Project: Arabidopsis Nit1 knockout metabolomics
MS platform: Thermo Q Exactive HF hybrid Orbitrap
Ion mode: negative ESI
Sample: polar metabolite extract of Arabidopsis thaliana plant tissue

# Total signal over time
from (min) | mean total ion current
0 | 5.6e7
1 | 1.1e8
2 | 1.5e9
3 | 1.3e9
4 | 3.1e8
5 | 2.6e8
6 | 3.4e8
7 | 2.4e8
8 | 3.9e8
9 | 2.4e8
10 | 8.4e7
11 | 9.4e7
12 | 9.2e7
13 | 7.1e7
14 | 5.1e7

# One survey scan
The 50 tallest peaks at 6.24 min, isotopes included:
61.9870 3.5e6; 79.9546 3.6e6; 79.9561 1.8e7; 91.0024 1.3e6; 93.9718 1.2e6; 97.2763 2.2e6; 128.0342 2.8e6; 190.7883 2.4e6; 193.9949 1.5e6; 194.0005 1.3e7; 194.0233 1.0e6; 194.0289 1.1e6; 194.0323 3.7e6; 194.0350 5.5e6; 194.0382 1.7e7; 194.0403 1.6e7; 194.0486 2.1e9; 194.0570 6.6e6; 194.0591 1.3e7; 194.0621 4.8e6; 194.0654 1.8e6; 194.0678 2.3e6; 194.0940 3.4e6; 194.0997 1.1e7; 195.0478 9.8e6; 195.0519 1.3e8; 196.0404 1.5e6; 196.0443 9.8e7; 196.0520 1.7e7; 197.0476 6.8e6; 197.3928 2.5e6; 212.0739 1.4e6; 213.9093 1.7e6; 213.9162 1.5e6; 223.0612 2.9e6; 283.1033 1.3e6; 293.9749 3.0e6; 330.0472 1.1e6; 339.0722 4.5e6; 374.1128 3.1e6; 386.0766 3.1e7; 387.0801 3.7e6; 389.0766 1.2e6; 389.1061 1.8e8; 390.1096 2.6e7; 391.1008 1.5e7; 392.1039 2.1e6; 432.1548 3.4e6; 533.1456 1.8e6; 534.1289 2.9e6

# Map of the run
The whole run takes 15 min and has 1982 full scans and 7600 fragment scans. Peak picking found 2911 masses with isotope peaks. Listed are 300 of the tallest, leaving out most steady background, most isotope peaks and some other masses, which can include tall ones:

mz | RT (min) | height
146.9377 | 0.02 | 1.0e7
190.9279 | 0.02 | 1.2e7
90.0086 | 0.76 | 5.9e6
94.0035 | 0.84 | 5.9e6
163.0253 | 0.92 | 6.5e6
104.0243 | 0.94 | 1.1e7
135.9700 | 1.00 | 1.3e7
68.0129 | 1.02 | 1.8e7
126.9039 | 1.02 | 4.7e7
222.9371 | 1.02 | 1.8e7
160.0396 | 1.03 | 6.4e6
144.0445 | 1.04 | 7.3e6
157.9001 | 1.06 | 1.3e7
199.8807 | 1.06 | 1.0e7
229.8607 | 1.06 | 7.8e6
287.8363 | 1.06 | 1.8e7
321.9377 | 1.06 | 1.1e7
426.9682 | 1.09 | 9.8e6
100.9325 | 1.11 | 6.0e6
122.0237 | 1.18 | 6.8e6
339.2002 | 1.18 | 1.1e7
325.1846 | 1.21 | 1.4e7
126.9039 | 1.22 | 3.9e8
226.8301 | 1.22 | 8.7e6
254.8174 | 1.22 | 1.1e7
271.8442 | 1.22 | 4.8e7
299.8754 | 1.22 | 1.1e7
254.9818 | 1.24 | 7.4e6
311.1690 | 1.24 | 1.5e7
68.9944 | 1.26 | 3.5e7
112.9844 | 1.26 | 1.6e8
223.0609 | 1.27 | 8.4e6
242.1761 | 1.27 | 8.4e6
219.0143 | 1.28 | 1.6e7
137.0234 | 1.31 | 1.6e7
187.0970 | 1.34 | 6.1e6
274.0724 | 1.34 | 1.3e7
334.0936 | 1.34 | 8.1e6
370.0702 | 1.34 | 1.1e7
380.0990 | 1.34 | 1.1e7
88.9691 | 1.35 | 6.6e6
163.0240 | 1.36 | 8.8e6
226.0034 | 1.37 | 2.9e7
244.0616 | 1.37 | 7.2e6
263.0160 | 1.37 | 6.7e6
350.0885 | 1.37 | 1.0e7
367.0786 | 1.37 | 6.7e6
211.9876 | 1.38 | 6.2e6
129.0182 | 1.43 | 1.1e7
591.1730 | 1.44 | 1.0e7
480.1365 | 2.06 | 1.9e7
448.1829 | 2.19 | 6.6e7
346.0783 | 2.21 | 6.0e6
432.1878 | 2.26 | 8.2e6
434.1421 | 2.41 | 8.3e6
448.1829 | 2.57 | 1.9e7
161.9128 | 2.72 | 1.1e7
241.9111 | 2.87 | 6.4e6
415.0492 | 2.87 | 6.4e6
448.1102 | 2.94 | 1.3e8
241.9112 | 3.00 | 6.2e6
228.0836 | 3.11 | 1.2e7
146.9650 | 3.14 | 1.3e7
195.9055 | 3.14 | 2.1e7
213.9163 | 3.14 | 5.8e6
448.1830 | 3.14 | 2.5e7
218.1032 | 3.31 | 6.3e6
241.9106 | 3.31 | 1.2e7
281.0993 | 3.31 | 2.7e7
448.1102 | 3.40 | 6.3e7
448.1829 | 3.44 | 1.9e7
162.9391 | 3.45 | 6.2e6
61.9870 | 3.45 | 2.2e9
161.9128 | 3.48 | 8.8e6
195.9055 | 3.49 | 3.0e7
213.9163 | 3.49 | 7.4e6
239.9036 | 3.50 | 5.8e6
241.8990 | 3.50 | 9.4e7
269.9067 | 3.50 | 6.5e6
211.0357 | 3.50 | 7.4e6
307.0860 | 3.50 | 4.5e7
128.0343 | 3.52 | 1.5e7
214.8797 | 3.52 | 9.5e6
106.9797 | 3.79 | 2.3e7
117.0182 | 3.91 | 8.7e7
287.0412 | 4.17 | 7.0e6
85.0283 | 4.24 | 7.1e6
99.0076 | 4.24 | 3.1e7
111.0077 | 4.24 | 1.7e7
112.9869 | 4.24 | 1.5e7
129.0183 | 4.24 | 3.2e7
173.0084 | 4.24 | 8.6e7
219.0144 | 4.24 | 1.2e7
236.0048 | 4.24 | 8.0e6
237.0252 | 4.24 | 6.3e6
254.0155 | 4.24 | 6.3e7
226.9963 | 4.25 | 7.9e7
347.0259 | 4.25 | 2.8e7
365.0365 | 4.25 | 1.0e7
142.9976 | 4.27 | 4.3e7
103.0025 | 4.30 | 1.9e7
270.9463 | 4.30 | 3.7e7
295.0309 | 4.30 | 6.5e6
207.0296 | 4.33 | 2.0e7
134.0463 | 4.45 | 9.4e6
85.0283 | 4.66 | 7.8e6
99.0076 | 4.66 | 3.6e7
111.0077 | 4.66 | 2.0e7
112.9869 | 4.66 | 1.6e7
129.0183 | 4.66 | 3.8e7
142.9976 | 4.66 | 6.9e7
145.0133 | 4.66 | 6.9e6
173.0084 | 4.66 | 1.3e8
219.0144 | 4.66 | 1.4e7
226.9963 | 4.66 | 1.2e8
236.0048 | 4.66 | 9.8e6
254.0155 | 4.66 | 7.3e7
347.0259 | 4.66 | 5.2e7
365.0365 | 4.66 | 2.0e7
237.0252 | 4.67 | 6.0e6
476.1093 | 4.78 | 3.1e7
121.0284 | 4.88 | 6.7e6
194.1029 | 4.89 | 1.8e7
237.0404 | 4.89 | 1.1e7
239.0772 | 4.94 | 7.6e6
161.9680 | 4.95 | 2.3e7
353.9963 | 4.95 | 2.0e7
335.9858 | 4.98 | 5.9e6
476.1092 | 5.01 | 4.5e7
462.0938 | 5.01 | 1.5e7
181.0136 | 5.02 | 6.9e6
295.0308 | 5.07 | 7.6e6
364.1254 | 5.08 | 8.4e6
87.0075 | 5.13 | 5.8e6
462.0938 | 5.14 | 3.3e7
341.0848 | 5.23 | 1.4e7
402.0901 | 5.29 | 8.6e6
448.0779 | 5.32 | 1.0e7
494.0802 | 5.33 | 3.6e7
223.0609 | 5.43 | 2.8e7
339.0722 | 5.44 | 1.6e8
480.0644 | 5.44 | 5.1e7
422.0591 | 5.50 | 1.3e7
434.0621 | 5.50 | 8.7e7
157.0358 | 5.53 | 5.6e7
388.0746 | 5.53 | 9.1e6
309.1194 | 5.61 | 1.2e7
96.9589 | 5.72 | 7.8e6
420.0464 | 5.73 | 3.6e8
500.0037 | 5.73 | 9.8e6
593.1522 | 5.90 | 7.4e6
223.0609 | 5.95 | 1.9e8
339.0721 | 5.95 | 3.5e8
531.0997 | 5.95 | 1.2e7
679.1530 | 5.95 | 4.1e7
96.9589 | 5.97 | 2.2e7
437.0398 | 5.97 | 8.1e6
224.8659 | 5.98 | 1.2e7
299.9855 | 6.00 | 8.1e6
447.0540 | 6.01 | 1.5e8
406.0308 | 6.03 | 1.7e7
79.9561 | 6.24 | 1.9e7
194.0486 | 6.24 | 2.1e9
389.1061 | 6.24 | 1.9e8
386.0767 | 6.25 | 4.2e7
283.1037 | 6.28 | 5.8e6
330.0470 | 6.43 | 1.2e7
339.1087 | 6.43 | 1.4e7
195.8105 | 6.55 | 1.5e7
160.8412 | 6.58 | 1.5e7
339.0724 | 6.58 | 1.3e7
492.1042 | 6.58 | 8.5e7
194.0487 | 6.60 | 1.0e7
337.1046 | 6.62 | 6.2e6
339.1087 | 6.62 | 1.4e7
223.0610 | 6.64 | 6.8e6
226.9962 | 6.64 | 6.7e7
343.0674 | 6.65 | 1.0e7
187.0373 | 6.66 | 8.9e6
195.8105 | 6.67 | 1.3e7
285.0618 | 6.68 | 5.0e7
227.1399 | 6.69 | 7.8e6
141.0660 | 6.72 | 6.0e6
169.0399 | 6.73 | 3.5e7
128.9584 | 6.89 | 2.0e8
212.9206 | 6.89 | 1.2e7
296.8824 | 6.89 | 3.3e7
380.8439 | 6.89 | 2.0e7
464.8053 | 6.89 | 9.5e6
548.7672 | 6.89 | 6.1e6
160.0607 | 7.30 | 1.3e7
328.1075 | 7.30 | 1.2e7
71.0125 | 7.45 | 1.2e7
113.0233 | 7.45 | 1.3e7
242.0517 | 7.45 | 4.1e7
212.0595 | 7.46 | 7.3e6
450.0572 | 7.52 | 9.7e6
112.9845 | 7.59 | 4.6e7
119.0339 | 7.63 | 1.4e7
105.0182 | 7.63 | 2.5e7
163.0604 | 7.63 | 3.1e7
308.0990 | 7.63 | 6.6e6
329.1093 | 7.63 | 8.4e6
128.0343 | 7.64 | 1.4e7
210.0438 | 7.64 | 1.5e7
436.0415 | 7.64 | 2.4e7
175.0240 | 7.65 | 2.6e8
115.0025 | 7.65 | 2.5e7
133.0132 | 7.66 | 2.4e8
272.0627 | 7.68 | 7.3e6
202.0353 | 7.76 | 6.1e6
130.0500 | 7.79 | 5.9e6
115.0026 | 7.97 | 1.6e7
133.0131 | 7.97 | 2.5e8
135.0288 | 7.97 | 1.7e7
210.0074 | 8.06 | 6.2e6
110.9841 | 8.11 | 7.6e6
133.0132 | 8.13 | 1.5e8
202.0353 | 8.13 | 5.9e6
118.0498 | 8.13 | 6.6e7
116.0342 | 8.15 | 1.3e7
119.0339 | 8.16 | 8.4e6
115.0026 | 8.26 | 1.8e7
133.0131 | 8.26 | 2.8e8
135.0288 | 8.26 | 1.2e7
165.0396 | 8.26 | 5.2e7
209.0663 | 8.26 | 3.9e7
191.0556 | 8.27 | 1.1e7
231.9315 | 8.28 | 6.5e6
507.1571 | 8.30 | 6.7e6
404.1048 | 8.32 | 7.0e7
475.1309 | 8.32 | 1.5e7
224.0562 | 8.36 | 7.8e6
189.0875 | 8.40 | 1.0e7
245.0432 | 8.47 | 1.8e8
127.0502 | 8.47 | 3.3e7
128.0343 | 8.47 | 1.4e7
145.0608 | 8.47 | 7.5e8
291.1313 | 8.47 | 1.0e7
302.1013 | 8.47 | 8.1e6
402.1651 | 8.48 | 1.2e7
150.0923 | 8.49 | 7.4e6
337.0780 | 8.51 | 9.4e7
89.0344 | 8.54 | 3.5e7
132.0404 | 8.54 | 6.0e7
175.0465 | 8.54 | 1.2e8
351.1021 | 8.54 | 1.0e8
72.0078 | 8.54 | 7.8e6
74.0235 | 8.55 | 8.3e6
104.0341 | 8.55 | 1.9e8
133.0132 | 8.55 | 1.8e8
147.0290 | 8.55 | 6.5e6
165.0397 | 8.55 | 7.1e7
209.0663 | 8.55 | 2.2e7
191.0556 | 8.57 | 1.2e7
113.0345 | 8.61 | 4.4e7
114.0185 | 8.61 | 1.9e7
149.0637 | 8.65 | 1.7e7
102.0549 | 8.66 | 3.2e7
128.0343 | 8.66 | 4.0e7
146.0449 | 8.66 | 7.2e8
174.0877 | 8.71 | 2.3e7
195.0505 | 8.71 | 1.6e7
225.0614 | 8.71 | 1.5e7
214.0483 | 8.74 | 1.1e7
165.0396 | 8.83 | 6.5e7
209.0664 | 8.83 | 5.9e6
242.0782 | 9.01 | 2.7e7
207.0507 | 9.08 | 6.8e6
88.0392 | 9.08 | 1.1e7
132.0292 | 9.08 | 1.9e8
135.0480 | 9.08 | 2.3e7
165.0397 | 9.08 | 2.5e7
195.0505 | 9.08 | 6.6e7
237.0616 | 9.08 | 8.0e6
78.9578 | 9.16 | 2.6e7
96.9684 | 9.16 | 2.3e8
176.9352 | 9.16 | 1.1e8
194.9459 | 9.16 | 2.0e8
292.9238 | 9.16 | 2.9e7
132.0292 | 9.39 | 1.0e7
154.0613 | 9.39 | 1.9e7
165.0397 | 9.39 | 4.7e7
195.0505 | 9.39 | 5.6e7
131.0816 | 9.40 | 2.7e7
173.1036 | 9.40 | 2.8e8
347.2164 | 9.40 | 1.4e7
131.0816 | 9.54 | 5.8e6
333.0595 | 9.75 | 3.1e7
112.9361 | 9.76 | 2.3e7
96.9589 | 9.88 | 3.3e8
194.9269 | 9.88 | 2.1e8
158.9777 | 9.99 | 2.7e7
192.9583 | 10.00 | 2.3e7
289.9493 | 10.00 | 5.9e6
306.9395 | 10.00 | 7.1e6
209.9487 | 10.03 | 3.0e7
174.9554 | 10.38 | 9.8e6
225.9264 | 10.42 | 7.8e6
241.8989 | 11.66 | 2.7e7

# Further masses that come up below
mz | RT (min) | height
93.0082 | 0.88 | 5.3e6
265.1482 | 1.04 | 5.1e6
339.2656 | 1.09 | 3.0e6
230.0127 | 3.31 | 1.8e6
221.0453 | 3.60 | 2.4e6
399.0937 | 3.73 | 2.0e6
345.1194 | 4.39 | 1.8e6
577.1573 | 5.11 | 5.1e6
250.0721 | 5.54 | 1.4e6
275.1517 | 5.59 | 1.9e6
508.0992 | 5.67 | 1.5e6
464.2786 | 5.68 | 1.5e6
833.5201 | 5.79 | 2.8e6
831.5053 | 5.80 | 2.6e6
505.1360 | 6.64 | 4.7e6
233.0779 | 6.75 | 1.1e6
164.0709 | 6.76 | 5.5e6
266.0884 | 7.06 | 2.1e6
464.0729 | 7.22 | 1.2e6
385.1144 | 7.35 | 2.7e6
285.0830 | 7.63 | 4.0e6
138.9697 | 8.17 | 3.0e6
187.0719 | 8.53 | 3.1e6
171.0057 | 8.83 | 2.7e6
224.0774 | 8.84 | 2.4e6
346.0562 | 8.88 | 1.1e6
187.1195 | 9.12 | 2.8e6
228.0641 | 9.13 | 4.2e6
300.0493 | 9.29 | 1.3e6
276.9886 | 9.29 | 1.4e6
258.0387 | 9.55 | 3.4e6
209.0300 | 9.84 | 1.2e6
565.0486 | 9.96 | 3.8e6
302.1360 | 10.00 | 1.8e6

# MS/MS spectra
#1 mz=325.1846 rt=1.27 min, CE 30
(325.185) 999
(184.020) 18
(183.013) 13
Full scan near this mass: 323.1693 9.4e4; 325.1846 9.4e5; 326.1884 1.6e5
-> Tentatively 4-dodecan-2-ylbenzenesulfonic acid, CCCCCCCCCCC(C)c1ccc(S(=O)(=O)O)cc1 or a related isomer (C18H30O3S, [M-H]-). Confidence 0.52.
Chance of each structure for C18H30O3S [M-H]-:
4-dodecan-2-ylbenzenesulfonic acid, CCCCCCCCCCC(C)c1ccc(S(=O)(=O)O)cc1 38%
4-dodecan-3-ylbenzenesulfonic acid, CCCCCCCCCC(CC)c1ccc(S(=O)(=O)O)cc1 10%
not listed 52%

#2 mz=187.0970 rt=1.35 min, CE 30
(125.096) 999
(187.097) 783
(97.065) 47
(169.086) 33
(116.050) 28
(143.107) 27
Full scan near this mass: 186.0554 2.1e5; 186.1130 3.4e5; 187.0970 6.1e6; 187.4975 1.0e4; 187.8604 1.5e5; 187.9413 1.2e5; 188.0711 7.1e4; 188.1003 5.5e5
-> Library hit: Azelaic acid; C9H16O4; [M-H]-; O=C(O)CCCCCCCC(=O)O. (Lipids and lipid-like molecules / Fatty Acyls).
Peak assignments:
97.065: C6H9O- loss of C3H6O3
125.096: C8H13O- loss of CH2O3
143.107: C8H15O2- loss of CO2
169.086: C9H13O3- loss of H2O
187.097: precursor

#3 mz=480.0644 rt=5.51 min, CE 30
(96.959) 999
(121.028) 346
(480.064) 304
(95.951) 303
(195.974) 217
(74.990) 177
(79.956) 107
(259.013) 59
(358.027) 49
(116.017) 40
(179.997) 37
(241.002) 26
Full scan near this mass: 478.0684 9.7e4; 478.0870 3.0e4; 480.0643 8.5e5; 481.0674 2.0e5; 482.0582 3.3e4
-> Glucomalcomiin, C17H23NO11S2, [M-H]-, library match (level 2). SMILES O=C(OCCCC(=NOS(=O)(=O)O)SC1OC(CO)C(O)C(O)C1O)c1ccccc1. Class: Organic oxygen compounds / Organooxygen compounds.
Peak assignments:
74.990: C2H3OS-
96.959: HO4S- hydrogen sulfate
116.017: C4H6NOS-
121.028: C7H5O2- (piece *OC(=O)c1ccccc1)
179.997: C4H6NO5S-
195.974: C4H6NO4S2-
241.002: C6H9O8S-
358.027: C10H16NO9S2- (piece *CCCC(=NOS(=O)(=O)O)SC1OC(CO)C(O)C(O)C1O)
480.064: precursor

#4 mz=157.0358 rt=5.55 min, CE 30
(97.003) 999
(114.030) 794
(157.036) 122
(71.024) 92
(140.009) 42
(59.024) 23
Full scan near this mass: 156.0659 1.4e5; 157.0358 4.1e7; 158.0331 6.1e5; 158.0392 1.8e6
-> [M-H]-, C4H6N4O3, N=C(O)NC1N=C(O)N=C1O, Allantoin [level 2] The spectrum does not separate it from allantonin (NC(=O)Nc1[nH]c(=O)[nH]c1O).
Peak assignments:
71.024: C2H3N2O- loss of C2H2N2O2
97.003: C3HN2O2- loss of CH4N2O
114.030: C3H4N3O2- loss of HNCO
140.009: C4H2N3O3- loss of NH3
157.036: precursor

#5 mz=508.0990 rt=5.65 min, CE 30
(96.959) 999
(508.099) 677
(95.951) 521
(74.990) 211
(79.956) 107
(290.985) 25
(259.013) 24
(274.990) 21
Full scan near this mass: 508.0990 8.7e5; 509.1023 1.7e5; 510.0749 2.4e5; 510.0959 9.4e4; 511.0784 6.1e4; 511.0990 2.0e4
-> Likely (Methylsulfonyl)octyl glucosinolate, CS(=O)(=O)CCCCCCCCC(=NOS(=O)(=O)O)SC1OC(CO)C(O)C(O)C1O or a close isomer (C16H31NO11S3, [M-H]-). Confidence 0.82. Likely class: Organooxygen compounds.
Peak assignments:
74.990: C2H3OS-
96.959: HO4S-
508.099: precursor
Chance of each structure for C16H31NO11S3 [M-H]-:
(Methylsulfonyl)octyl glucosinolate, CS(=O)(=O)CCCCCCCCC(=NOS(=O)(=O)O)SC1OC(CO)C(O)C(O)C1O 22%
not listed 78%

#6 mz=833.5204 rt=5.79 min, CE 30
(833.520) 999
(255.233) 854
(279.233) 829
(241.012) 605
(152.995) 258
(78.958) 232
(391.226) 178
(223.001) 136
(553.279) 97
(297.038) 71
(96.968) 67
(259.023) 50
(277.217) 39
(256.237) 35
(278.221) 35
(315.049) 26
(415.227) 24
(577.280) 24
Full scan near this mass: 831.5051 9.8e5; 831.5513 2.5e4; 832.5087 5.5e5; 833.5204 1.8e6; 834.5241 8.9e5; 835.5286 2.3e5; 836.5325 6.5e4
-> The fragments point to phosphatidylinositol: PI 16:0_18:2, C43H79O13P, [M-H]-. Chain lengths come from the fragments; sn-positions and double-bond positions are open.
Peak assignments:
78.958: O3P-
96.968: H2O4P-
152.995: C3H6O5P-
255.233: C16H31O2-
277.217: C18H29O2-
279.233: C18H31O2-
833.520: precursor

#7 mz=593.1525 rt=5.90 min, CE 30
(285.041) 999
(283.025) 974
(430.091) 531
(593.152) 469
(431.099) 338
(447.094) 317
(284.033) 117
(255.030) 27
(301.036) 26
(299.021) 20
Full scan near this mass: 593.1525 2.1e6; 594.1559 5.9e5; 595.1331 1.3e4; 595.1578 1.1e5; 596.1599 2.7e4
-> Neutral formula C27H30O15 ([M-H]-); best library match Kaempferol-3-O-glucoside-7-O-rhamnoside, SMILES CC1OC(Oc2cc(O)c3c(=O)c(OC4OC(CO)C(O)C(O)C4O)c(-c4ccc(O)cc4)oc3c2)C(O)C(O)C1O. A positional isomer or stereoisomer could give the same spectrum.
Peak assignments:
285.041: C15H9O6-
447.094: C21H19O11- loss of C6H10O4
593.152: precursor

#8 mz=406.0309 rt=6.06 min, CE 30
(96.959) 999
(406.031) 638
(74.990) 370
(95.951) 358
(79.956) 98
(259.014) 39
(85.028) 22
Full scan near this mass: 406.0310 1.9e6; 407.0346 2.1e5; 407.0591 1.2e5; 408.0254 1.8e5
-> 3-Methylthio-n-propyl glucosinolate, C11H21NO9S3, [M-H]-, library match (level 2). SMILES CSCCCC(=NOS(=O)(=O)O)SC1OC(CO)C(O)C(O)C1O. Compound class: Organic oxygen compounds / Organooxygen compounds.
Peak assignments:
74.990: C2H3OS-
85.028: C4H5O2-
96.959: HO4S- hydrogen sulfate
406.031: precursor

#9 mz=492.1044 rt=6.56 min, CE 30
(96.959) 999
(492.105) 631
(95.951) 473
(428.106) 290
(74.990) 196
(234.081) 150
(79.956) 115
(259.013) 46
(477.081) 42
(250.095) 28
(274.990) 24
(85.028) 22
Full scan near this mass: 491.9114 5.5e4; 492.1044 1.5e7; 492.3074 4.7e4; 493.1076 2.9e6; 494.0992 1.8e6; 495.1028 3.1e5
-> [M-H]-, C16H31NO10S3, CS(=O)CCCCCCCCC(=NOS(=O)(=O)O)SC1OC(CO)C(O)C(O)C1O, (Methylsulfinyl)octyl glucosinolate [level 2].
Peak assignments:
74.990: C2H3OS-
96.959: HO4S- hydrogen sulfate
234.081: C9H16NO4S-
274.990: C6H11O8S2-
428.106: C15H26NO9S2- (piece *CCCCCCCCC(=NOS(=O)(=O)O)SC1OC(CO)C(O)C(O)C1O)
492.105: precursor

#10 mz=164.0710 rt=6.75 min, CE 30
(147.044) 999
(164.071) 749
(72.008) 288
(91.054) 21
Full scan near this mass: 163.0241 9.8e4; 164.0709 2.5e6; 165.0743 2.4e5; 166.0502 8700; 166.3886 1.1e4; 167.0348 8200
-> Phenylalanine, NC(Cc1ccccc1)C(=O)O; C9H11NO2, [M-H]-. No standard was run. Confidence 0.97.
Peak assignments:
72.008: C2H2NO2- loss of C7H8
147.044: C9H7O2- loss of NH3
164.071: precursor
Chance of each structure for C9H11NO2 [M-H]-:
Phenylalanine, NC(Cc1ccccc1)C(=O)O 97%
not listed 3%

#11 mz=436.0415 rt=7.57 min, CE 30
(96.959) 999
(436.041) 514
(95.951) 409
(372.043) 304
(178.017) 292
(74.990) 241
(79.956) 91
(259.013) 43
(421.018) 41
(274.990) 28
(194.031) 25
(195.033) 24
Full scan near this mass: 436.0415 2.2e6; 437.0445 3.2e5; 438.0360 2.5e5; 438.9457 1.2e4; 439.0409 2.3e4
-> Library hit: Glucoraphanin; C12H23NO10S3; [M-H]-; CS(=O)CCCCC(=NOS(=O)(=O)O)SC1OC(CO)C(O)C(O)C1O. Compound class: Organic oxygen compounds / Organooxygen compounds.
Peak assignments:
74.990: C2H3OS-
96.959: HO4S- hydrogen sulfate
178.017: C5H8NO4S-
195.033: C6H11O5S- (piece *SC1OC(CO)C(O)C(O)C1O)
372.043: C11H18NO9S2- (piece *CCCCC(=NOS(=O)(=O)O)SC1OC(CO)C(O)C(O)C1O)
436.041: precursor

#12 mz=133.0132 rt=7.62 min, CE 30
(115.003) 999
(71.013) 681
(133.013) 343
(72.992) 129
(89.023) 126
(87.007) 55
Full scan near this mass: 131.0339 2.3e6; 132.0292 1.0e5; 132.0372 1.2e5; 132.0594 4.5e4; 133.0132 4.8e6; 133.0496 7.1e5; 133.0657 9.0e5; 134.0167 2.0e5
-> [M-H]-, C4H6O5, C(C(=O)O)C(O)C(=O)O, Malic acid [level 2]. (Organic acids and derivatives / Hydroxy acids and derivatives).
Peak assignments:
71.013: C3H3O2- loss of CH2O3
72.992: C2HO3- loss of C2H4O2
87.007: C3H3O3- loss of CH2O2
89.023: C3H5O3- loss of CO2
115.003: C4H3O4- loss of H2O
133.013: precursor

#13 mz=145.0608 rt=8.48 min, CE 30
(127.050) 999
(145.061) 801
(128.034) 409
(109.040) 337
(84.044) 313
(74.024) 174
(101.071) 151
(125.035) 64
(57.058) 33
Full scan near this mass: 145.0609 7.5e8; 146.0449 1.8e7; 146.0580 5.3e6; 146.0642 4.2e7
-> [M-H]-, C5H10N2O3, NC(=O)CCC(N)C(=O)O, Glutamine [level 2]. Belongs to Organic acids and derivatives / Carboxylic acids and derivatives.
Peak assignments:
74.024: C2H4NO2- glycinate
84.044: C4H6NO- loss of CH3NO2
101.071: C4H9N2O- loss of CO2
109.040: C5H5N2O- loss of 2 H2O
127.050: C5H7N2O2- loss of H2O
128.034: C5H6NO3- loss of NH3
145.061: precursor

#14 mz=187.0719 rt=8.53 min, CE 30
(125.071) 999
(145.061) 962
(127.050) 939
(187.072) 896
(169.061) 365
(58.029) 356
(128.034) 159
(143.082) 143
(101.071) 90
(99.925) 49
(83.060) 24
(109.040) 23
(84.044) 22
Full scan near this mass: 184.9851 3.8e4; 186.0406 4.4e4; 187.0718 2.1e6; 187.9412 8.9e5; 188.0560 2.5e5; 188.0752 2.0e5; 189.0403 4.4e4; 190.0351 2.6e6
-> Level 2: Aceglutamide | C7H12N2O4 | [M-H]- | CC(=O)NC(CCC(N)=O)C(=O)O. (Carboxylic acids and derivatives).
Peak assignments:
58.029: C2H4NO- loss of C5H7NO3
83.060: C4H7N2- loss of C3H4O4
84.044: C4H6NO- loss of C3H5NO3
101.071: C4H9N2O- loss of C3H2O3
109.040: C5H5N2O- loss of C2H6O3
125.071: C6H9N2O- loss of CH2O3
127.050: C5H7N2O2- loss of C2H4O2
128.034: C5H6NO3- loss of C2H5NO
143.082: C6H11N2O2- loss of CO2
145.061: C5H9N2O3- loss of C2H2O
169.061: C7H9N2O3- loss of H2O
187.072: precursor

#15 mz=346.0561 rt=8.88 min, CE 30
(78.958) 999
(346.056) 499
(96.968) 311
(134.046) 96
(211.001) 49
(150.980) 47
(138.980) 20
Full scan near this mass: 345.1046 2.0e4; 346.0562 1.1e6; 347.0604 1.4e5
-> Putatively adenosine 5'-monophosphate (C10H14N5O7P, [M-H]-): Nc1ncnc2c1ncn2C1OC(COP(=O)(O)O)C(O)C1O Ambiguous: 3'-AMP (Nc1ncnc2c1ncn2C1OC(CO)C(OP(=O)(O)O)C1O) fits too.
Peak assignments:
78.958: O3P-
96.968: H2O4P-
346.056: precursor

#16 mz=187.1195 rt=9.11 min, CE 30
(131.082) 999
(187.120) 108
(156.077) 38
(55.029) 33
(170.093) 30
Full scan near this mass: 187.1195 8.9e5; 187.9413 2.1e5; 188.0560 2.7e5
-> Likely Targinine, CNC(=N)NCCCC(N)C(=O)O (C7H16N4O2, [M-H]-). Confidence 0.86. Likely class: Carboxylic acids and derivatives.
Peak assignments:
131.082: C5H11N2O2- (piece *NCCCC(N)C(=O)O)
187.120: precursor
Chance of each structure for C7H16N4O2 [M-H]-:
Targinine, CNC(=N)NCCCC(N)C(=O)O 86%
not listed 14%

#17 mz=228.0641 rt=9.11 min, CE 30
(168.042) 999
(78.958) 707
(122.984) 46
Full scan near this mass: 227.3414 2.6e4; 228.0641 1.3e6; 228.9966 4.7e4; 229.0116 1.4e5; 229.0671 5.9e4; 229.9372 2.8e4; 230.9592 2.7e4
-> Likely Phosphocholine, C[N+](C)(C)CCOP(=O)([O-])O (C5H14NO4P, [M+HCOO]-). Confidence 0.88.
Peak assignments:
78.958: O3P- metaphosphate
122.984: C2H4O4P- loss of C4H11NO2
168.042: C4H11NO4P- (piece *[N+](C)(C)CCOP(=O)([O-])O)
Chance of each structure:
Phosphocholine, C[N+](C)(C)CCOP(=O)([O-])O as [M+HCOO]- 88%
Demanyl phosphate, CN(C)CCOP(=O)(O)O as [M+CH3COO]- 3%
not listed 9%

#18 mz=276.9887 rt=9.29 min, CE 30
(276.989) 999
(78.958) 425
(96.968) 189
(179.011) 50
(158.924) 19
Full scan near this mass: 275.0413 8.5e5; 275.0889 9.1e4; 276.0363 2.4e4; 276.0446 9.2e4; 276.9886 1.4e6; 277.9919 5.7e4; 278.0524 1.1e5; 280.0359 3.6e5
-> Likely 3-Methyl-1,2,3,4-tetrahydroxybutane-1,3-cyclic bisphosphate, CC1(CO)OP(=O)(O)OP(=O)(O)OCC1O or a close isomer (C5H12O9P2, [M-H]-). Confidence 0.72.
Peak assignments:
78.958: O3P- loss of C5H11O6P
96.968: H2O4P- loss of C5H9O5P
158.924: HO6P2- loss of C5H10O3
179.011: C5H8O5P- loss of H3PO4
276.989: precursor
Chance of each structure for C5H12O9P2 [M-H]-:
3-Methyl-1,2,3,4-tetrahydroxybutane-1,3-cyclic bisphosphate, CC1(CO)OP(=O)(O)OP(=O)(O)OCC1O 27%
[2-(phosphonooxymethyl)oxolan-3-yl] dihydrogen phosphate, O=P(O)(O)OCC1OCCC1OP(=O)(O)O 15%
not listed 58%

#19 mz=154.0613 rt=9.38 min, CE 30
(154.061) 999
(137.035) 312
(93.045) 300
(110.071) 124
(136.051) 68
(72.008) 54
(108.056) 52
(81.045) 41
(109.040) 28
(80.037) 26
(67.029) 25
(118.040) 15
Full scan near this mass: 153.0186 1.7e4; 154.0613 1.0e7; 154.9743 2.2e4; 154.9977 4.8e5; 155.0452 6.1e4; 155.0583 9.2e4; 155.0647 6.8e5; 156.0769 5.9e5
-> Level 2: histidine | C6H9N3O2 | [M-H]- | NC(Cc1c[nH]cn1)C(=O)O. Class: Organic acids and derivatives / Carboxylic acids and derivatives.
Peak assignments:
67.029: C3H3N2- loss of C3H5NO2
72.008: C2H2NO2- loss of C4H6N2
81.045: C4H5N2- (piece *Cc1c[nH]cn1)
93.045: C5H5N2- loss of CH3NO2
108.056: C5H6N3- loss of CH2O2
109.040: C5H5N2O- loss of CH3NO
110.071: C5H8N3- loss of CO2
118.040: C6H4N3- loss of 2 H2O
136.051: C6H6N3O- loss of H2O
137.035: C6H5N2O2- loss of NH3
154.061: precursor

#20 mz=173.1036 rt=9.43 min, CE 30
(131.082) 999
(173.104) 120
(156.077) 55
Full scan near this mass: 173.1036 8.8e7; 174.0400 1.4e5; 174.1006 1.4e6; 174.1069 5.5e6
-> Arginine, NC(N)=NCCCC(N)C(=O)O; C6H14N4O2, [M-H]-. No standard was run. Confidence 0.92. Likely class: Carboxylic acids and derivatives.
Peak assignments:
131.082: C5H11N2O2- loss of CH2N2
156.077: C6H10N3O2- loss of NH3
173.104: precursor
Chance of each structure for C6H14N4O2 [M-H]-:
Arginine, NC(N)=NCCCC(N)C(=O)O 92%
not listed 8%

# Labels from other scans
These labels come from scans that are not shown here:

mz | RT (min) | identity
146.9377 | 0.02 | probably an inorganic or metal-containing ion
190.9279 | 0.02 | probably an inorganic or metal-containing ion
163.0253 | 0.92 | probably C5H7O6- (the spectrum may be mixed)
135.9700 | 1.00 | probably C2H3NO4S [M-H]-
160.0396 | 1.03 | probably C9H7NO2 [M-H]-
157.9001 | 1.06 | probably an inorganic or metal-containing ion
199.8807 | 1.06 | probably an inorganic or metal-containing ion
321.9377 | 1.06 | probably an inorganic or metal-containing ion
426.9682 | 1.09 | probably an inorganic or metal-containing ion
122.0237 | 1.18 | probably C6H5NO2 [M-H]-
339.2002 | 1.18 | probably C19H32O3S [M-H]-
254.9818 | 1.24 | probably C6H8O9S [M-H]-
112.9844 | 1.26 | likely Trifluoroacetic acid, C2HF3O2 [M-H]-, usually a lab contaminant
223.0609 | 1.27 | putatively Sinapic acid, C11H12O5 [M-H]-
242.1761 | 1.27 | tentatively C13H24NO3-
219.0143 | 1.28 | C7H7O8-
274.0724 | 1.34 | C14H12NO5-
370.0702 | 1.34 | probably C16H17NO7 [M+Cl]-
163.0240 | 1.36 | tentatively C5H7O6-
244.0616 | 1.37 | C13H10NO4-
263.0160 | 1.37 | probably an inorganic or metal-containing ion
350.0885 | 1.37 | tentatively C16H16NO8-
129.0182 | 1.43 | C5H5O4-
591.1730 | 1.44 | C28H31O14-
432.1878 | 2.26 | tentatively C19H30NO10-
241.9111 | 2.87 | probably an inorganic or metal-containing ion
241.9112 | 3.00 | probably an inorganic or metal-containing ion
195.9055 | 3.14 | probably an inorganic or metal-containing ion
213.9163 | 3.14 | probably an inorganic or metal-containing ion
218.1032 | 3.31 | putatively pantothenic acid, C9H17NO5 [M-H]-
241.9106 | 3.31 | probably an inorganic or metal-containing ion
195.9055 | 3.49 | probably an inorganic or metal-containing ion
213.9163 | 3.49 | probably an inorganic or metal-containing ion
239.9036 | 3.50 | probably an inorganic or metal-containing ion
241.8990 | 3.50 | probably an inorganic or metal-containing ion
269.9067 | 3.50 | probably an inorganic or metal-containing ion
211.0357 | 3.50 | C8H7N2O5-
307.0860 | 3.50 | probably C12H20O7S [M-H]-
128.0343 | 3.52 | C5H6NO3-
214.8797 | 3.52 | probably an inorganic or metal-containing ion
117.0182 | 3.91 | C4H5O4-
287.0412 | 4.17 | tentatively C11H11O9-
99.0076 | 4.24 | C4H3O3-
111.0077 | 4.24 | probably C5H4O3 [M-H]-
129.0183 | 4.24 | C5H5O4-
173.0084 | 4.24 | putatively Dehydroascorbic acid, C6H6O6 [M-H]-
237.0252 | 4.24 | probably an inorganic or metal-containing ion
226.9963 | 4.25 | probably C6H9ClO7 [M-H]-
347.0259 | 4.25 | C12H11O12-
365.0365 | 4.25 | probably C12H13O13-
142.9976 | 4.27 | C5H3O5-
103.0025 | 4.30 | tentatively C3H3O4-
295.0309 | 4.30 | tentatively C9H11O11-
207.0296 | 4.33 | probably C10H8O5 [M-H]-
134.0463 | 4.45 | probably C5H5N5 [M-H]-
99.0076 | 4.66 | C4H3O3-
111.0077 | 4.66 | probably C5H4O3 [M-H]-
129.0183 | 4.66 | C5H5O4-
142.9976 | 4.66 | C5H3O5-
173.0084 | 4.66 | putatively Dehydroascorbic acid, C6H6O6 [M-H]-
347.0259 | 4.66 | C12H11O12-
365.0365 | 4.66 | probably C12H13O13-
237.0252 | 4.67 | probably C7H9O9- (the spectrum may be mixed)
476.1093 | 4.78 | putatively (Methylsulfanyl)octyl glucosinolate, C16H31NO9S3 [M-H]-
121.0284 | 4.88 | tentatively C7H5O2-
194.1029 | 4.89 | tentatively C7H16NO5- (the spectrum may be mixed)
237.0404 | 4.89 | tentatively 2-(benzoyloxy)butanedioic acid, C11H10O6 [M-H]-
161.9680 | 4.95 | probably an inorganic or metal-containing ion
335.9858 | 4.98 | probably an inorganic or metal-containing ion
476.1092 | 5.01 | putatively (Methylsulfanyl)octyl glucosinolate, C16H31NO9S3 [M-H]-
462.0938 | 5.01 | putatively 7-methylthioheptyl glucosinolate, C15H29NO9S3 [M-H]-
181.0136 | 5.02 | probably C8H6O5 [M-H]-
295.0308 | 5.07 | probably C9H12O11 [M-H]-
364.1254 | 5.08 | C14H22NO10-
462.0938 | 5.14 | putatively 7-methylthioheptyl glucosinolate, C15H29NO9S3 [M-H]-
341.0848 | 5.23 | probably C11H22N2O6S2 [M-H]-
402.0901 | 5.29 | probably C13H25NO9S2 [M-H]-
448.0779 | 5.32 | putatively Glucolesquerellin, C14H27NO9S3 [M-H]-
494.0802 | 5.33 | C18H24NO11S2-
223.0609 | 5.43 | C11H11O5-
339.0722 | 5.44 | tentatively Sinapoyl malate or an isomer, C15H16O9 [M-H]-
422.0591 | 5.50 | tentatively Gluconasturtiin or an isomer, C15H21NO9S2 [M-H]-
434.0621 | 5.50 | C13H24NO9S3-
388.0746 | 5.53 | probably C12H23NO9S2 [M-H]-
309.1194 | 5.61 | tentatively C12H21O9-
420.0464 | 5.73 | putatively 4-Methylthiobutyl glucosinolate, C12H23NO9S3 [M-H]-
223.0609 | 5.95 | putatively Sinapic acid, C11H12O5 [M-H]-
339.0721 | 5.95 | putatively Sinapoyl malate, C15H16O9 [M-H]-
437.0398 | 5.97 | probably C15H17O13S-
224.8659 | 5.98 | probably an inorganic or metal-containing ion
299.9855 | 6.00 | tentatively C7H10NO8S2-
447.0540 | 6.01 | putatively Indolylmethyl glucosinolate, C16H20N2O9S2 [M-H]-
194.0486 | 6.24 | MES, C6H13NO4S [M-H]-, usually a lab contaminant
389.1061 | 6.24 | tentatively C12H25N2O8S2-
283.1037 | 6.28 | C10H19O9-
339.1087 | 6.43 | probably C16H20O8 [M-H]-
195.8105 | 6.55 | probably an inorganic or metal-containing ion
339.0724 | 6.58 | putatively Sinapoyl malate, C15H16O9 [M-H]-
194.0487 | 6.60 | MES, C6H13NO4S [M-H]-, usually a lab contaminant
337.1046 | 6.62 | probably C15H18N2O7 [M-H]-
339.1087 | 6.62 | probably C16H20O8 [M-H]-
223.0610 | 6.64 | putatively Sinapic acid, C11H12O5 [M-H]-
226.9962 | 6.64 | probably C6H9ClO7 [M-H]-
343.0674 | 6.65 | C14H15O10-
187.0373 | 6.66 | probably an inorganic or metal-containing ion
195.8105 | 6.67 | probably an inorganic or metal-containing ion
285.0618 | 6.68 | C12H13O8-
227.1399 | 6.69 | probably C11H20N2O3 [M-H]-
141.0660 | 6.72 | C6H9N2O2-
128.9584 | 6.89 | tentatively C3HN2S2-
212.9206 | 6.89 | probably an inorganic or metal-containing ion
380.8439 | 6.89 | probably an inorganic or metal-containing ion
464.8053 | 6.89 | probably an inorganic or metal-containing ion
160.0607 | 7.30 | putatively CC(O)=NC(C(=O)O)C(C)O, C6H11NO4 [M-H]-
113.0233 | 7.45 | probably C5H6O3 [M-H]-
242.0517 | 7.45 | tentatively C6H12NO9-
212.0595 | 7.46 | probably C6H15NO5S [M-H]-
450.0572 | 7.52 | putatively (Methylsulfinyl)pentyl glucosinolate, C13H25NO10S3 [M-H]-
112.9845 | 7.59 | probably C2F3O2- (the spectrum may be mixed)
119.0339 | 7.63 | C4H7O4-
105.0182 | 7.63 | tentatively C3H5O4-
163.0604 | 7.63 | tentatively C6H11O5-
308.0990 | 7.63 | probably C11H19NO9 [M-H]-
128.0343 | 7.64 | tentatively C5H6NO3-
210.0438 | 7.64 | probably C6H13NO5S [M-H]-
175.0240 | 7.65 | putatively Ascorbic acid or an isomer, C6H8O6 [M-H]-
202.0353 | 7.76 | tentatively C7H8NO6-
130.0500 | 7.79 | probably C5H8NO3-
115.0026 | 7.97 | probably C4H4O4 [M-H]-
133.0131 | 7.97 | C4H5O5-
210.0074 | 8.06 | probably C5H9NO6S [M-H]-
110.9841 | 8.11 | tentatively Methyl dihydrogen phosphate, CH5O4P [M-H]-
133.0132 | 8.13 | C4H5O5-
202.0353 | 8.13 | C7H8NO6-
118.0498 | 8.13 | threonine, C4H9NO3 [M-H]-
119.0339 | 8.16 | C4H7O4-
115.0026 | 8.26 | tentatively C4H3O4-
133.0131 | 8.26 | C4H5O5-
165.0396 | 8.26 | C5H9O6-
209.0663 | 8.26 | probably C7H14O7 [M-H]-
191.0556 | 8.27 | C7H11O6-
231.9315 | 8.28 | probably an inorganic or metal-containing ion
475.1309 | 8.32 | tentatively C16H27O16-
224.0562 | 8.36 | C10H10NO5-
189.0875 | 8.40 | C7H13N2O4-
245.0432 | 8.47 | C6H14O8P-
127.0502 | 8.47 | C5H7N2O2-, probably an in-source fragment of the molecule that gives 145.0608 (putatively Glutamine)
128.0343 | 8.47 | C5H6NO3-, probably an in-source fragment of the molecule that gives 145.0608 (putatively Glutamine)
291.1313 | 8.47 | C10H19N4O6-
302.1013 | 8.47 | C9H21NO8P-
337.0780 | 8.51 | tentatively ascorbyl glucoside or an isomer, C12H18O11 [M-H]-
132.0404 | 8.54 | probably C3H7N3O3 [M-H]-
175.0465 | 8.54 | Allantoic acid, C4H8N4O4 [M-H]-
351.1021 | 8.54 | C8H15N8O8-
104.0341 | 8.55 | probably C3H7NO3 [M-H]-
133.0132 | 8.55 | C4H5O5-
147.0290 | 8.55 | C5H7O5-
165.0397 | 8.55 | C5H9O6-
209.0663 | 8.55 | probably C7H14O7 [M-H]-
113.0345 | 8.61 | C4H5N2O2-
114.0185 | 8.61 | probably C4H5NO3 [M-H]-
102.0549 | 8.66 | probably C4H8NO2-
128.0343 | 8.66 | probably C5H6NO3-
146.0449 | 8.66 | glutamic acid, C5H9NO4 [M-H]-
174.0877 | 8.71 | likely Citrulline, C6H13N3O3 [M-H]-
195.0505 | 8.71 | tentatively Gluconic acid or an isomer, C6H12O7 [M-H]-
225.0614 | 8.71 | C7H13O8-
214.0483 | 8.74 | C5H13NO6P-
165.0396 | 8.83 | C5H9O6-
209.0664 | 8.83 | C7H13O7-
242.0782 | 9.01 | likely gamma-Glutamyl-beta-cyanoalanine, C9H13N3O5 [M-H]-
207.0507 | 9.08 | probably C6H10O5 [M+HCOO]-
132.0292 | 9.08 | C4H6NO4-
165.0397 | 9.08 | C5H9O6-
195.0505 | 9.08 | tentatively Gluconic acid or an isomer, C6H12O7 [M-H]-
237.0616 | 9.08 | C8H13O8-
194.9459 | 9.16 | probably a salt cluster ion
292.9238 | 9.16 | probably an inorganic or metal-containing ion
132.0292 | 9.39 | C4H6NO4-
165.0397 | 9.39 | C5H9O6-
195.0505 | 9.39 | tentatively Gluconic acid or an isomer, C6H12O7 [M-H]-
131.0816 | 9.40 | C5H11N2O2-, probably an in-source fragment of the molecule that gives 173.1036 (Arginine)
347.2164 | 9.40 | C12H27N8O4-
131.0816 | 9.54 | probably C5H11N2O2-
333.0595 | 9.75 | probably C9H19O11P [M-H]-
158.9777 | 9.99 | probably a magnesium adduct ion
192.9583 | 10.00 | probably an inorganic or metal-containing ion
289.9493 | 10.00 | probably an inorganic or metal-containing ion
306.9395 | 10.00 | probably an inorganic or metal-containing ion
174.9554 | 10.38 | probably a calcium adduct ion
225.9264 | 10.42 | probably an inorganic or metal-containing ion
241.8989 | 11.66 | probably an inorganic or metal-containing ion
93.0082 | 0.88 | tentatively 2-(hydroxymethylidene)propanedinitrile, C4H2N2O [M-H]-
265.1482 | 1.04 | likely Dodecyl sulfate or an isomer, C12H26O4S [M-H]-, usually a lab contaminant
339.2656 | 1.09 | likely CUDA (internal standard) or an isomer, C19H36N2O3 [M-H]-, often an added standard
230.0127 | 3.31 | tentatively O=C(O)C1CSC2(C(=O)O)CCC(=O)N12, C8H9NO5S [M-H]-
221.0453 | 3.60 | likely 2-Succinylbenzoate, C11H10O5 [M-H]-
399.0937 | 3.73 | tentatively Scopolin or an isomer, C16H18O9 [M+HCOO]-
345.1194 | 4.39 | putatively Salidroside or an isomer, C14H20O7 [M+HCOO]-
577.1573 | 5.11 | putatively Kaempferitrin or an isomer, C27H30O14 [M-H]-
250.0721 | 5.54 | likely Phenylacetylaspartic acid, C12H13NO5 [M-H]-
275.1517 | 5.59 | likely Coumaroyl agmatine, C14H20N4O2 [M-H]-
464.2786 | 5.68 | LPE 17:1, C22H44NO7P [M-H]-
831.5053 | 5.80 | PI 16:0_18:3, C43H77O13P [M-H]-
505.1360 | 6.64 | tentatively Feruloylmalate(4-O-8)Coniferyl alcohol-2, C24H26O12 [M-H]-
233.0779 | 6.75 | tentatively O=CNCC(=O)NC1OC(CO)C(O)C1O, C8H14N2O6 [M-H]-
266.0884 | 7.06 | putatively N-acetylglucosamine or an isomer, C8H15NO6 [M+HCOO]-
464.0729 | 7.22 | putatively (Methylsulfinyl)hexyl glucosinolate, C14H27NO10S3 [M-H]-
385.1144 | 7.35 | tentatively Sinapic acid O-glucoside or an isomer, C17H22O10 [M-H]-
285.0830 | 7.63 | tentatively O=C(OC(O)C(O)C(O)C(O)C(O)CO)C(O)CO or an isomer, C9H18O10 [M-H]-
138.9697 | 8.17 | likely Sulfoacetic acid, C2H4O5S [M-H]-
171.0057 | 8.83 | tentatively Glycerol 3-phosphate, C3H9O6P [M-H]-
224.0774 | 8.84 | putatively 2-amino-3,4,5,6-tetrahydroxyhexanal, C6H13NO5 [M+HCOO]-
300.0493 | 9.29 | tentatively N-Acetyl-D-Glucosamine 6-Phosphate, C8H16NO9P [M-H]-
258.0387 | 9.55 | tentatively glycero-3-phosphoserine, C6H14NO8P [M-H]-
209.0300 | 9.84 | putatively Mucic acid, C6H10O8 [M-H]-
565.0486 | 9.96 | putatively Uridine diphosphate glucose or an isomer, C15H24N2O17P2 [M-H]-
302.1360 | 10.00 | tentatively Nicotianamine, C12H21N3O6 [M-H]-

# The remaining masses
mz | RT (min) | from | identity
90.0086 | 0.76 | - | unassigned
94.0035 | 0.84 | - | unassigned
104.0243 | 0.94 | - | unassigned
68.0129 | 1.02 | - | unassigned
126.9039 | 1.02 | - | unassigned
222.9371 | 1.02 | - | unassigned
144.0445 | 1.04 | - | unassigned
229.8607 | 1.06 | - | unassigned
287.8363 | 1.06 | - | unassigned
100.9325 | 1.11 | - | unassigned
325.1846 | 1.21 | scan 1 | tentatively 4-dodecan-2-ylbenzenesulfonic acid or an isomer, C18H30O3S [M-H]-, usually a lab contaminant
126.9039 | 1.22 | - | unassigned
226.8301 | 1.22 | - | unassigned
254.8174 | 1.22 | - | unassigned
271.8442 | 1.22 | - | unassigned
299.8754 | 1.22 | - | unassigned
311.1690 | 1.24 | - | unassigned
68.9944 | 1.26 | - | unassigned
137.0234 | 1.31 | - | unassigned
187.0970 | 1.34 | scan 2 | putatively Azelaic acid, C9H16O4 [M-H]-
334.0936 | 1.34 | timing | probably [M-H]- of the molecule that gives 370.0702 (C16H17NO7)
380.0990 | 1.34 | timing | probably [M+HCOO]- of the molecule that gives 370.0702 (C16H17NO7)
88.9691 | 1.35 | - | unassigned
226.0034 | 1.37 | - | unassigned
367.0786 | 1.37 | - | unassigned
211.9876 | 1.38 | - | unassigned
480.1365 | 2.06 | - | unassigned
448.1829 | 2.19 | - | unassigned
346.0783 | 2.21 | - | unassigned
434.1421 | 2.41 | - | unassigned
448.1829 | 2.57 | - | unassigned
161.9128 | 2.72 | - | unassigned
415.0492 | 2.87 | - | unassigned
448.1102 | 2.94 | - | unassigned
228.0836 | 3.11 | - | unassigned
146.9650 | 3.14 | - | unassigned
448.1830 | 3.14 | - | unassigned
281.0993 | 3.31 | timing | probably [M+NO3]- of the molecule that gives 218.1032 (putatively pantothenic acid)
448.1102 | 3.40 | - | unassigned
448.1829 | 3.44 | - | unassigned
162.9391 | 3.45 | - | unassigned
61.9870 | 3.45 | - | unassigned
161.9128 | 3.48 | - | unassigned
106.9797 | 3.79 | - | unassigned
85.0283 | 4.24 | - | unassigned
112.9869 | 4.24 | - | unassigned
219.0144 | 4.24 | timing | probably [M+HCOO]- of the molecule that gives 173.0084 (putatively Dehydroascorbic acid)
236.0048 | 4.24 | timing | probably [M+NO3]- of the molecule that gives 173.0084 (putatively Dehydroascorbic acid)
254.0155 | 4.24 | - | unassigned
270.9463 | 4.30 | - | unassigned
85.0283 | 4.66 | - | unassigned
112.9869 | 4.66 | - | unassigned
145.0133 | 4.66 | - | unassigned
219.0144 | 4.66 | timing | probably [M+HCOO]- of the molecule that gives 173.0084 (putatively Dehydroascorbic acid)
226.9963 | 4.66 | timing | probably [M+Cl]- of the molecule that gives 237.0252 (C6H8O7)
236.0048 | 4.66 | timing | probably [M+NO3]- of the molecule that gives 173.0084 (putatively Dehydroascorbic acid)
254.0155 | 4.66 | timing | probably [M+NO3]- of the molecule that gives 237.0252 (C6H8O7)
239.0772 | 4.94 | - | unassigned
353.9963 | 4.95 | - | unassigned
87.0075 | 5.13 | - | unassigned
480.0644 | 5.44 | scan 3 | putatively Glucomalcomiin, C17H23NO11S2 [M-H]-
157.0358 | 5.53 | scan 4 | putatively Allantoin or an isomer, C4H6N4O3 [M-H]-
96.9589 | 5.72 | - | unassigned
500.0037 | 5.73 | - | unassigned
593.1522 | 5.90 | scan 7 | putatively Kaempferol-3-O-glucoside-7-O-rhamnoside or an isomer, C27H30O15 [M-H]-
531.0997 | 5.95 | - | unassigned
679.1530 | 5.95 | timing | probably [2M-H]- of the molecule that gives 339.0721 (putatively Sinapoyl malate)
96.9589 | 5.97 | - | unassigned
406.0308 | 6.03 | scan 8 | putatively 3-Methylthio-n-propyl glucosinolate, C11H21NO9S3 [M-H]-
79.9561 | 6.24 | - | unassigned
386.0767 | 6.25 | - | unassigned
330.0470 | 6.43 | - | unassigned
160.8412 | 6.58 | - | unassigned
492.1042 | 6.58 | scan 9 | putatively (Methylsulfinyl)octyl glucosinolate, C16H31NO10S3 [M-H]-
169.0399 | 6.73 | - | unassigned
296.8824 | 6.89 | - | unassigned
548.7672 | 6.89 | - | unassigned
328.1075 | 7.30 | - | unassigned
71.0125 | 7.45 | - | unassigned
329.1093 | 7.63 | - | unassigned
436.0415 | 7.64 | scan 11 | putatively Glucoraphanin, C12H23NO10S3 [M-H]-
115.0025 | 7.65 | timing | probably [M-H-H2O]- of the molecule that gives 133.0132 (putatively Malic acid)
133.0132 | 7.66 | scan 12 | putatively Malic acid, C4H6O5 [M-H]-
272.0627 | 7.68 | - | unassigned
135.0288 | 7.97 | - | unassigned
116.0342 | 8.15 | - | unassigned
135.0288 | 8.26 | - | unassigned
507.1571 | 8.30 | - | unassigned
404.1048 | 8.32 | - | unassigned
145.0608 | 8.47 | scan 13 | putatively Glutamine, C5H10N2O3 [M-H]-
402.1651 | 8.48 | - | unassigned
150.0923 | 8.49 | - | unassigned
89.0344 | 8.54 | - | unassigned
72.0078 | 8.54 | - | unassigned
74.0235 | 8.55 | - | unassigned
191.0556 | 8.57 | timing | probably [M-H-H2O]- of the molecule that gives 209.0663 (C7H14O7)
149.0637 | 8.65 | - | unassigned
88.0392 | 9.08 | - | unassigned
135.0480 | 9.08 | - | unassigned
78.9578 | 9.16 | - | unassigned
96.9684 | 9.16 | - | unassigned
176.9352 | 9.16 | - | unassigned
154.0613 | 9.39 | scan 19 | putatively histidine, C6H9N3O2 [M-H]-
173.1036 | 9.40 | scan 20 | Arginine, C6H14N4O2 [M-H]-
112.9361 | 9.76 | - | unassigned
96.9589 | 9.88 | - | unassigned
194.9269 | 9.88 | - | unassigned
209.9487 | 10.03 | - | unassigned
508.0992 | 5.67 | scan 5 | likely (Methylsulfonyl)octyl glucosinolate or an isomer, C16H31NO11S3 [M-H]-
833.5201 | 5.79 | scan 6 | PI 16:0_18:2, C43H79O13P [M-H]-
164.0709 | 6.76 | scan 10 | Phenylalanine, C9H11NO2 [M-H]-
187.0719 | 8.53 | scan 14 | putatively Aceglutamide, C7H12N2O4 [M-H]-
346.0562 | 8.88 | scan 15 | putatively adenosine 5'-monophosphate or an isomer, C10H14N5O7P [M-H]-
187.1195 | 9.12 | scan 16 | likely Targinine, C7H16N4O2 [M-H]-
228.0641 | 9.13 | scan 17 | likely Phosphocholine, C5H14NO4P [M+HCOO]-
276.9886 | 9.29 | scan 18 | likely 3-Methyl-1,2,3,4-tetrahydroxybutane-1,3-cyclic bisphosphate or an isomer, C5H12O9P2 [M-H]-

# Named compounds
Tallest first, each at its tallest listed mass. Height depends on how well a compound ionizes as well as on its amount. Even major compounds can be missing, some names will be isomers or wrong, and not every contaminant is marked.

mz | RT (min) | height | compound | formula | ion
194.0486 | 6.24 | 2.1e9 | MES, usually a lab contaminant | C6H13NO4S | [M-H]-
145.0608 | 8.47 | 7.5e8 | putatively Glutamine | C5H10N2O3 | [M-H]-
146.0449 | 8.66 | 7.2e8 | glutamic acid | C5H9NO4 | [M-H]-
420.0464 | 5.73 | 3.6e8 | putatively 4-Methylthiobutyl glucosinolate | C12H23NO9S3 | [M-H]-
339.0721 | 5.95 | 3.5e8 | putatively Sinapoyl malate | C15H16O9 | [M-H]-
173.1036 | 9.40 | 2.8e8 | Arginine | C6H14N4O2 | [M-H]-
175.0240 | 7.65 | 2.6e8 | putatively Ascorbic acid or an isomer | C6H8O6 | [M-H]-
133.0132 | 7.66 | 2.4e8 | putatively Malic acid | C4H6O5 | [M-H]-
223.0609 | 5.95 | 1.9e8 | putatively Sinapic acid | C11H12O5 | [M-H]-
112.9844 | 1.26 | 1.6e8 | likely Trifluoroacetic acid, usually a lab contaminant | C2HF3O2 | [M-H]-
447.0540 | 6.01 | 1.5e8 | putatively Indolylmethyl glucosinolate | C16H20N2O9S2 | [M-H]-
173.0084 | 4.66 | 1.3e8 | putatively Dehydroascorbic acid | C6H6O6 | [M-H]-
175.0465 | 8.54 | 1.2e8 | Allantoic acid | C4H8N4O4 | [M-H]-
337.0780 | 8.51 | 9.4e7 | tentatively ascorbyl glucoside or an isomer | C12H18O11 | [M-H]-
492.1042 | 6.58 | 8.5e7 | putatively (Methylsulfinyl)octyl glucosinolate | C16H31NO10S3 | [M-H]-
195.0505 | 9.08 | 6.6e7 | tentatively Gluconic acid or an isomer | C6H12O7 | [M-H]-
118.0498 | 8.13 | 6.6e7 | threonine | C4H9NO3 | [M-H]-
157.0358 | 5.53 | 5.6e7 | putatively Allantoin or an isomer | C4H6N4O3 | [M-H]-
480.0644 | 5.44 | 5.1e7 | putatively Glucomalcomiin | C17H23NO11S2 | [M-H]-
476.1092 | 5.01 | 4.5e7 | putatively (Methylsulfanyl)octyl glucosinolate | C16H31NO9S3 | [M-H]-
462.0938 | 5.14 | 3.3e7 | putatively 7-methylthioheptyl glucosinolate | C15H29NO9S3 | [M-H]-
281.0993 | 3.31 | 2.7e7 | putatively pantothenic acid | C9H17NO5 | probably [M+NO3]-
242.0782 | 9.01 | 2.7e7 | likely gamma-Glutamyl-beta-cyanoalanine | C9H13N3O5 | [M-H]-
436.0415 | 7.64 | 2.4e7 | putatively Glucoraphanin | C12H23NO10S3 | [M-H]-
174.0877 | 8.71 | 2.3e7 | likely Citrulline | C6H13N3O3 | [M-H]-
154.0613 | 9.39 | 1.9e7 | putatively histidine | C6H9N3O2 | [M-H]-
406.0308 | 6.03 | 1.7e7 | putatively 3-Methylthio-n-propyl glucosinolate | C11H21NO9S3 | [M-H]-
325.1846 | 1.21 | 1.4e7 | tentatively 4-dodecan-2-ylbenzenesulfonic acid or an isomer, usually a lab contaminant | C18H30O3S | [M-H]-
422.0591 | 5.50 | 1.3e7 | tentatively Gluconasturtiin or an isomer | C15H21NO9S2 | [M-H]-
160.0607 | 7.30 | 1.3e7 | putatively CC(O)=NC(C(=O)O)C(C)O | C6H11NO4 | [M-H]-
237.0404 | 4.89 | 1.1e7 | tentatively 2-(benzoyloxy)butanedioic acid | C11H10O6 | [M-H]-
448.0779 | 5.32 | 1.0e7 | putatively Glucolesquerellin | C14H27NO9S3 | [M-H]-
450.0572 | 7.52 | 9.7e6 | putatively (Methylsulfinyl)pentyl glucosinolate | C13H25NO10S3 | [M-H]-
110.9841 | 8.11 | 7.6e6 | tentatively Methyl dihydrogen phosphate | CH5O4P | [M-H]-
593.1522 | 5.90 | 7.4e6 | putatively Kaempferol-3-O-glucoside-7-O-rhamnoside or an isomer | C27H30O15 | [M-H]-
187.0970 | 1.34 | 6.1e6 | putatively Azelaic acid | C9H16O4 | [M-H]-
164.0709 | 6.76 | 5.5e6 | Phenylalanine | C9H11NO2 | [M-H]-
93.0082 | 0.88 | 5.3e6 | tentatively 2-(hydroxymethylidene)propanedinitrile | C4H2N2O | [M-H]-
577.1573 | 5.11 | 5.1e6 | putatively Kaempferitrin or an isomer | C27H30O14 | [M-H]-
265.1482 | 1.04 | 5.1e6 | likely Dodecyl sulfate or an isomer, usually a lab contaminant | C12H26O4S | [M-H]-
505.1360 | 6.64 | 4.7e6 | tentatively Feruloylmalate(4-O-8)Coniferyl alcohol-2 | C24H26O12 | [M-H]-
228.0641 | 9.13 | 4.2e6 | likely Phosphocholine | C5H14NO4P | [M+HCOO]-
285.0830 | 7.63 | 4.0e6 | tentatively O=C(OC(O)C(O)C(O)C(O)C(O)CO)C(O)CO or an isomer | C9H18O10 | [M-H]-
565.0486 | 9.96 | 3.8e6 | putatively Uridine diphosphate glucose or an isomer | C15H24N2O17P2 | [M-H]-
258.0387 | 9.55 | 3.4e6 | tentatively glycero-3-phosphoserine | C6H14NO8P | [M-H]-
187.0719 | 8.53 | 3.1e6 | putatively Aceglutamide | C7H12N2O4 | [M-H]-
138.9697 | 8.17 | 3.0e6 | likely Sulfoacetic acid | C2H4O5S | [M-H]-
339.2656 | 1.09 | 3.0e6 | likely CUDA (internal standard) or an isomer, often an added standard | C19H36N2O3 | [M-H]-
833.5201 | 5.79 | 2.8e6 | PI 16:0_18:2 | C43H79O13P | [M-H]-
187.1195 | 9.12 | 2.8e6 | likely Targinine | C7H16N4O2 | [M-H]-
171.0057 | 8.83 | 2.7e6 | tentatively Glycerol 3-phosphate | C3H9O6P | [M-H]-
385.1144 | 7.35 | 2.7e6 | tentatively Sinapic acid O-glucoside or an isomer | C17H22O10 | [M-H]-
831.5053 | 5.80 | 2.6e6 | PI 16:0_18:3 | C43H77O13P | [M-H]-
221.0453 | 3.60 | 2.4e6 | likely 2-Succinylbenzoate | C11H10O5 | [M-H]-
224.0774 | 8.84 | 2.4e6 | putatively 2-amino-3,4,5,6-tetrahydroxyhexanal | C6H13NO5 | [M+HCOO]-
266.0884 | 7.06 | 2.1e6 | putatively N-acetylglucosamine or an isomer | C8H15NO6 | [M+HCOO]-
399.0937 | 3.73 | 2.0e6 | tentatively Scopolin or an isomer | C16H18O9 | [M+HCOO]-
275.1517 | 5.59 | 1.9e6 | likely Coumaroyl agmatine | C14H20N4O2 | [M-H]-
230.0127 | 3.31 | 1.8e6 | tentatively O=C(O)C1CSC2(C(=O)O)CCC(=O)N12 | C8H9NO5S | [M-H]-
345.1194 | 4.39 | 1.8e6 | putatively Salidroside or an isomer | C14H20O7 | [M+HCOO]-
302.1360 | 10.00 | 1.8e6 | tentatively Nicotianamine | C12H21N3O6 | [M-H]-
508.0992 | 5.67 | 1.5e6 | likely (Methylsulfonyl)octyl glucosinolate or an isomer | C16H31NO11S3 | [M-H]-
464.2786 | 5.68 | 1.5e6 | LPE 17:1 | C22H44NO7P | [M-H]-
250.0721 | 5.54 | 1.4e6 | likely Phenylacetylaspartic acid | C12H13NO5 | [M-H]-
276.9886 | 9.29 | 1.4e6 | likely 3-Methyl-1,2,3,4-tetrahydroxybutane-1,3-cyclic bisphosphate or an isomer | C5H12O9P2 | [M-H]-
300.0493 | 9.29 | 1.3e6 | tentatively N-Acetyl-D-Glucosamine 6-Phosphate | C8H16NO9P | [M-H]-
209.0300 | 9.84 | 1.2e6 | putatively Mucic acid | C6H10O8 | [M-H]-
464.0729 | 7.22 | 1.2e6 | putatively (Methylsulfinyl)hexyl glucosinolate | C14H27NO10S3 | [M-H]-
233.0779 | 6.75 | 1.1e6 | tentatively O=CNCC(=O)NC1OC(CO)C(O)C1O | C8H14N2O6 | [M-H]-
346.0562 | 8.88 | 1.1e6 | putatively adenosine 5'-monophosphate or an isomer | C10H14N5O7P | [M-H]-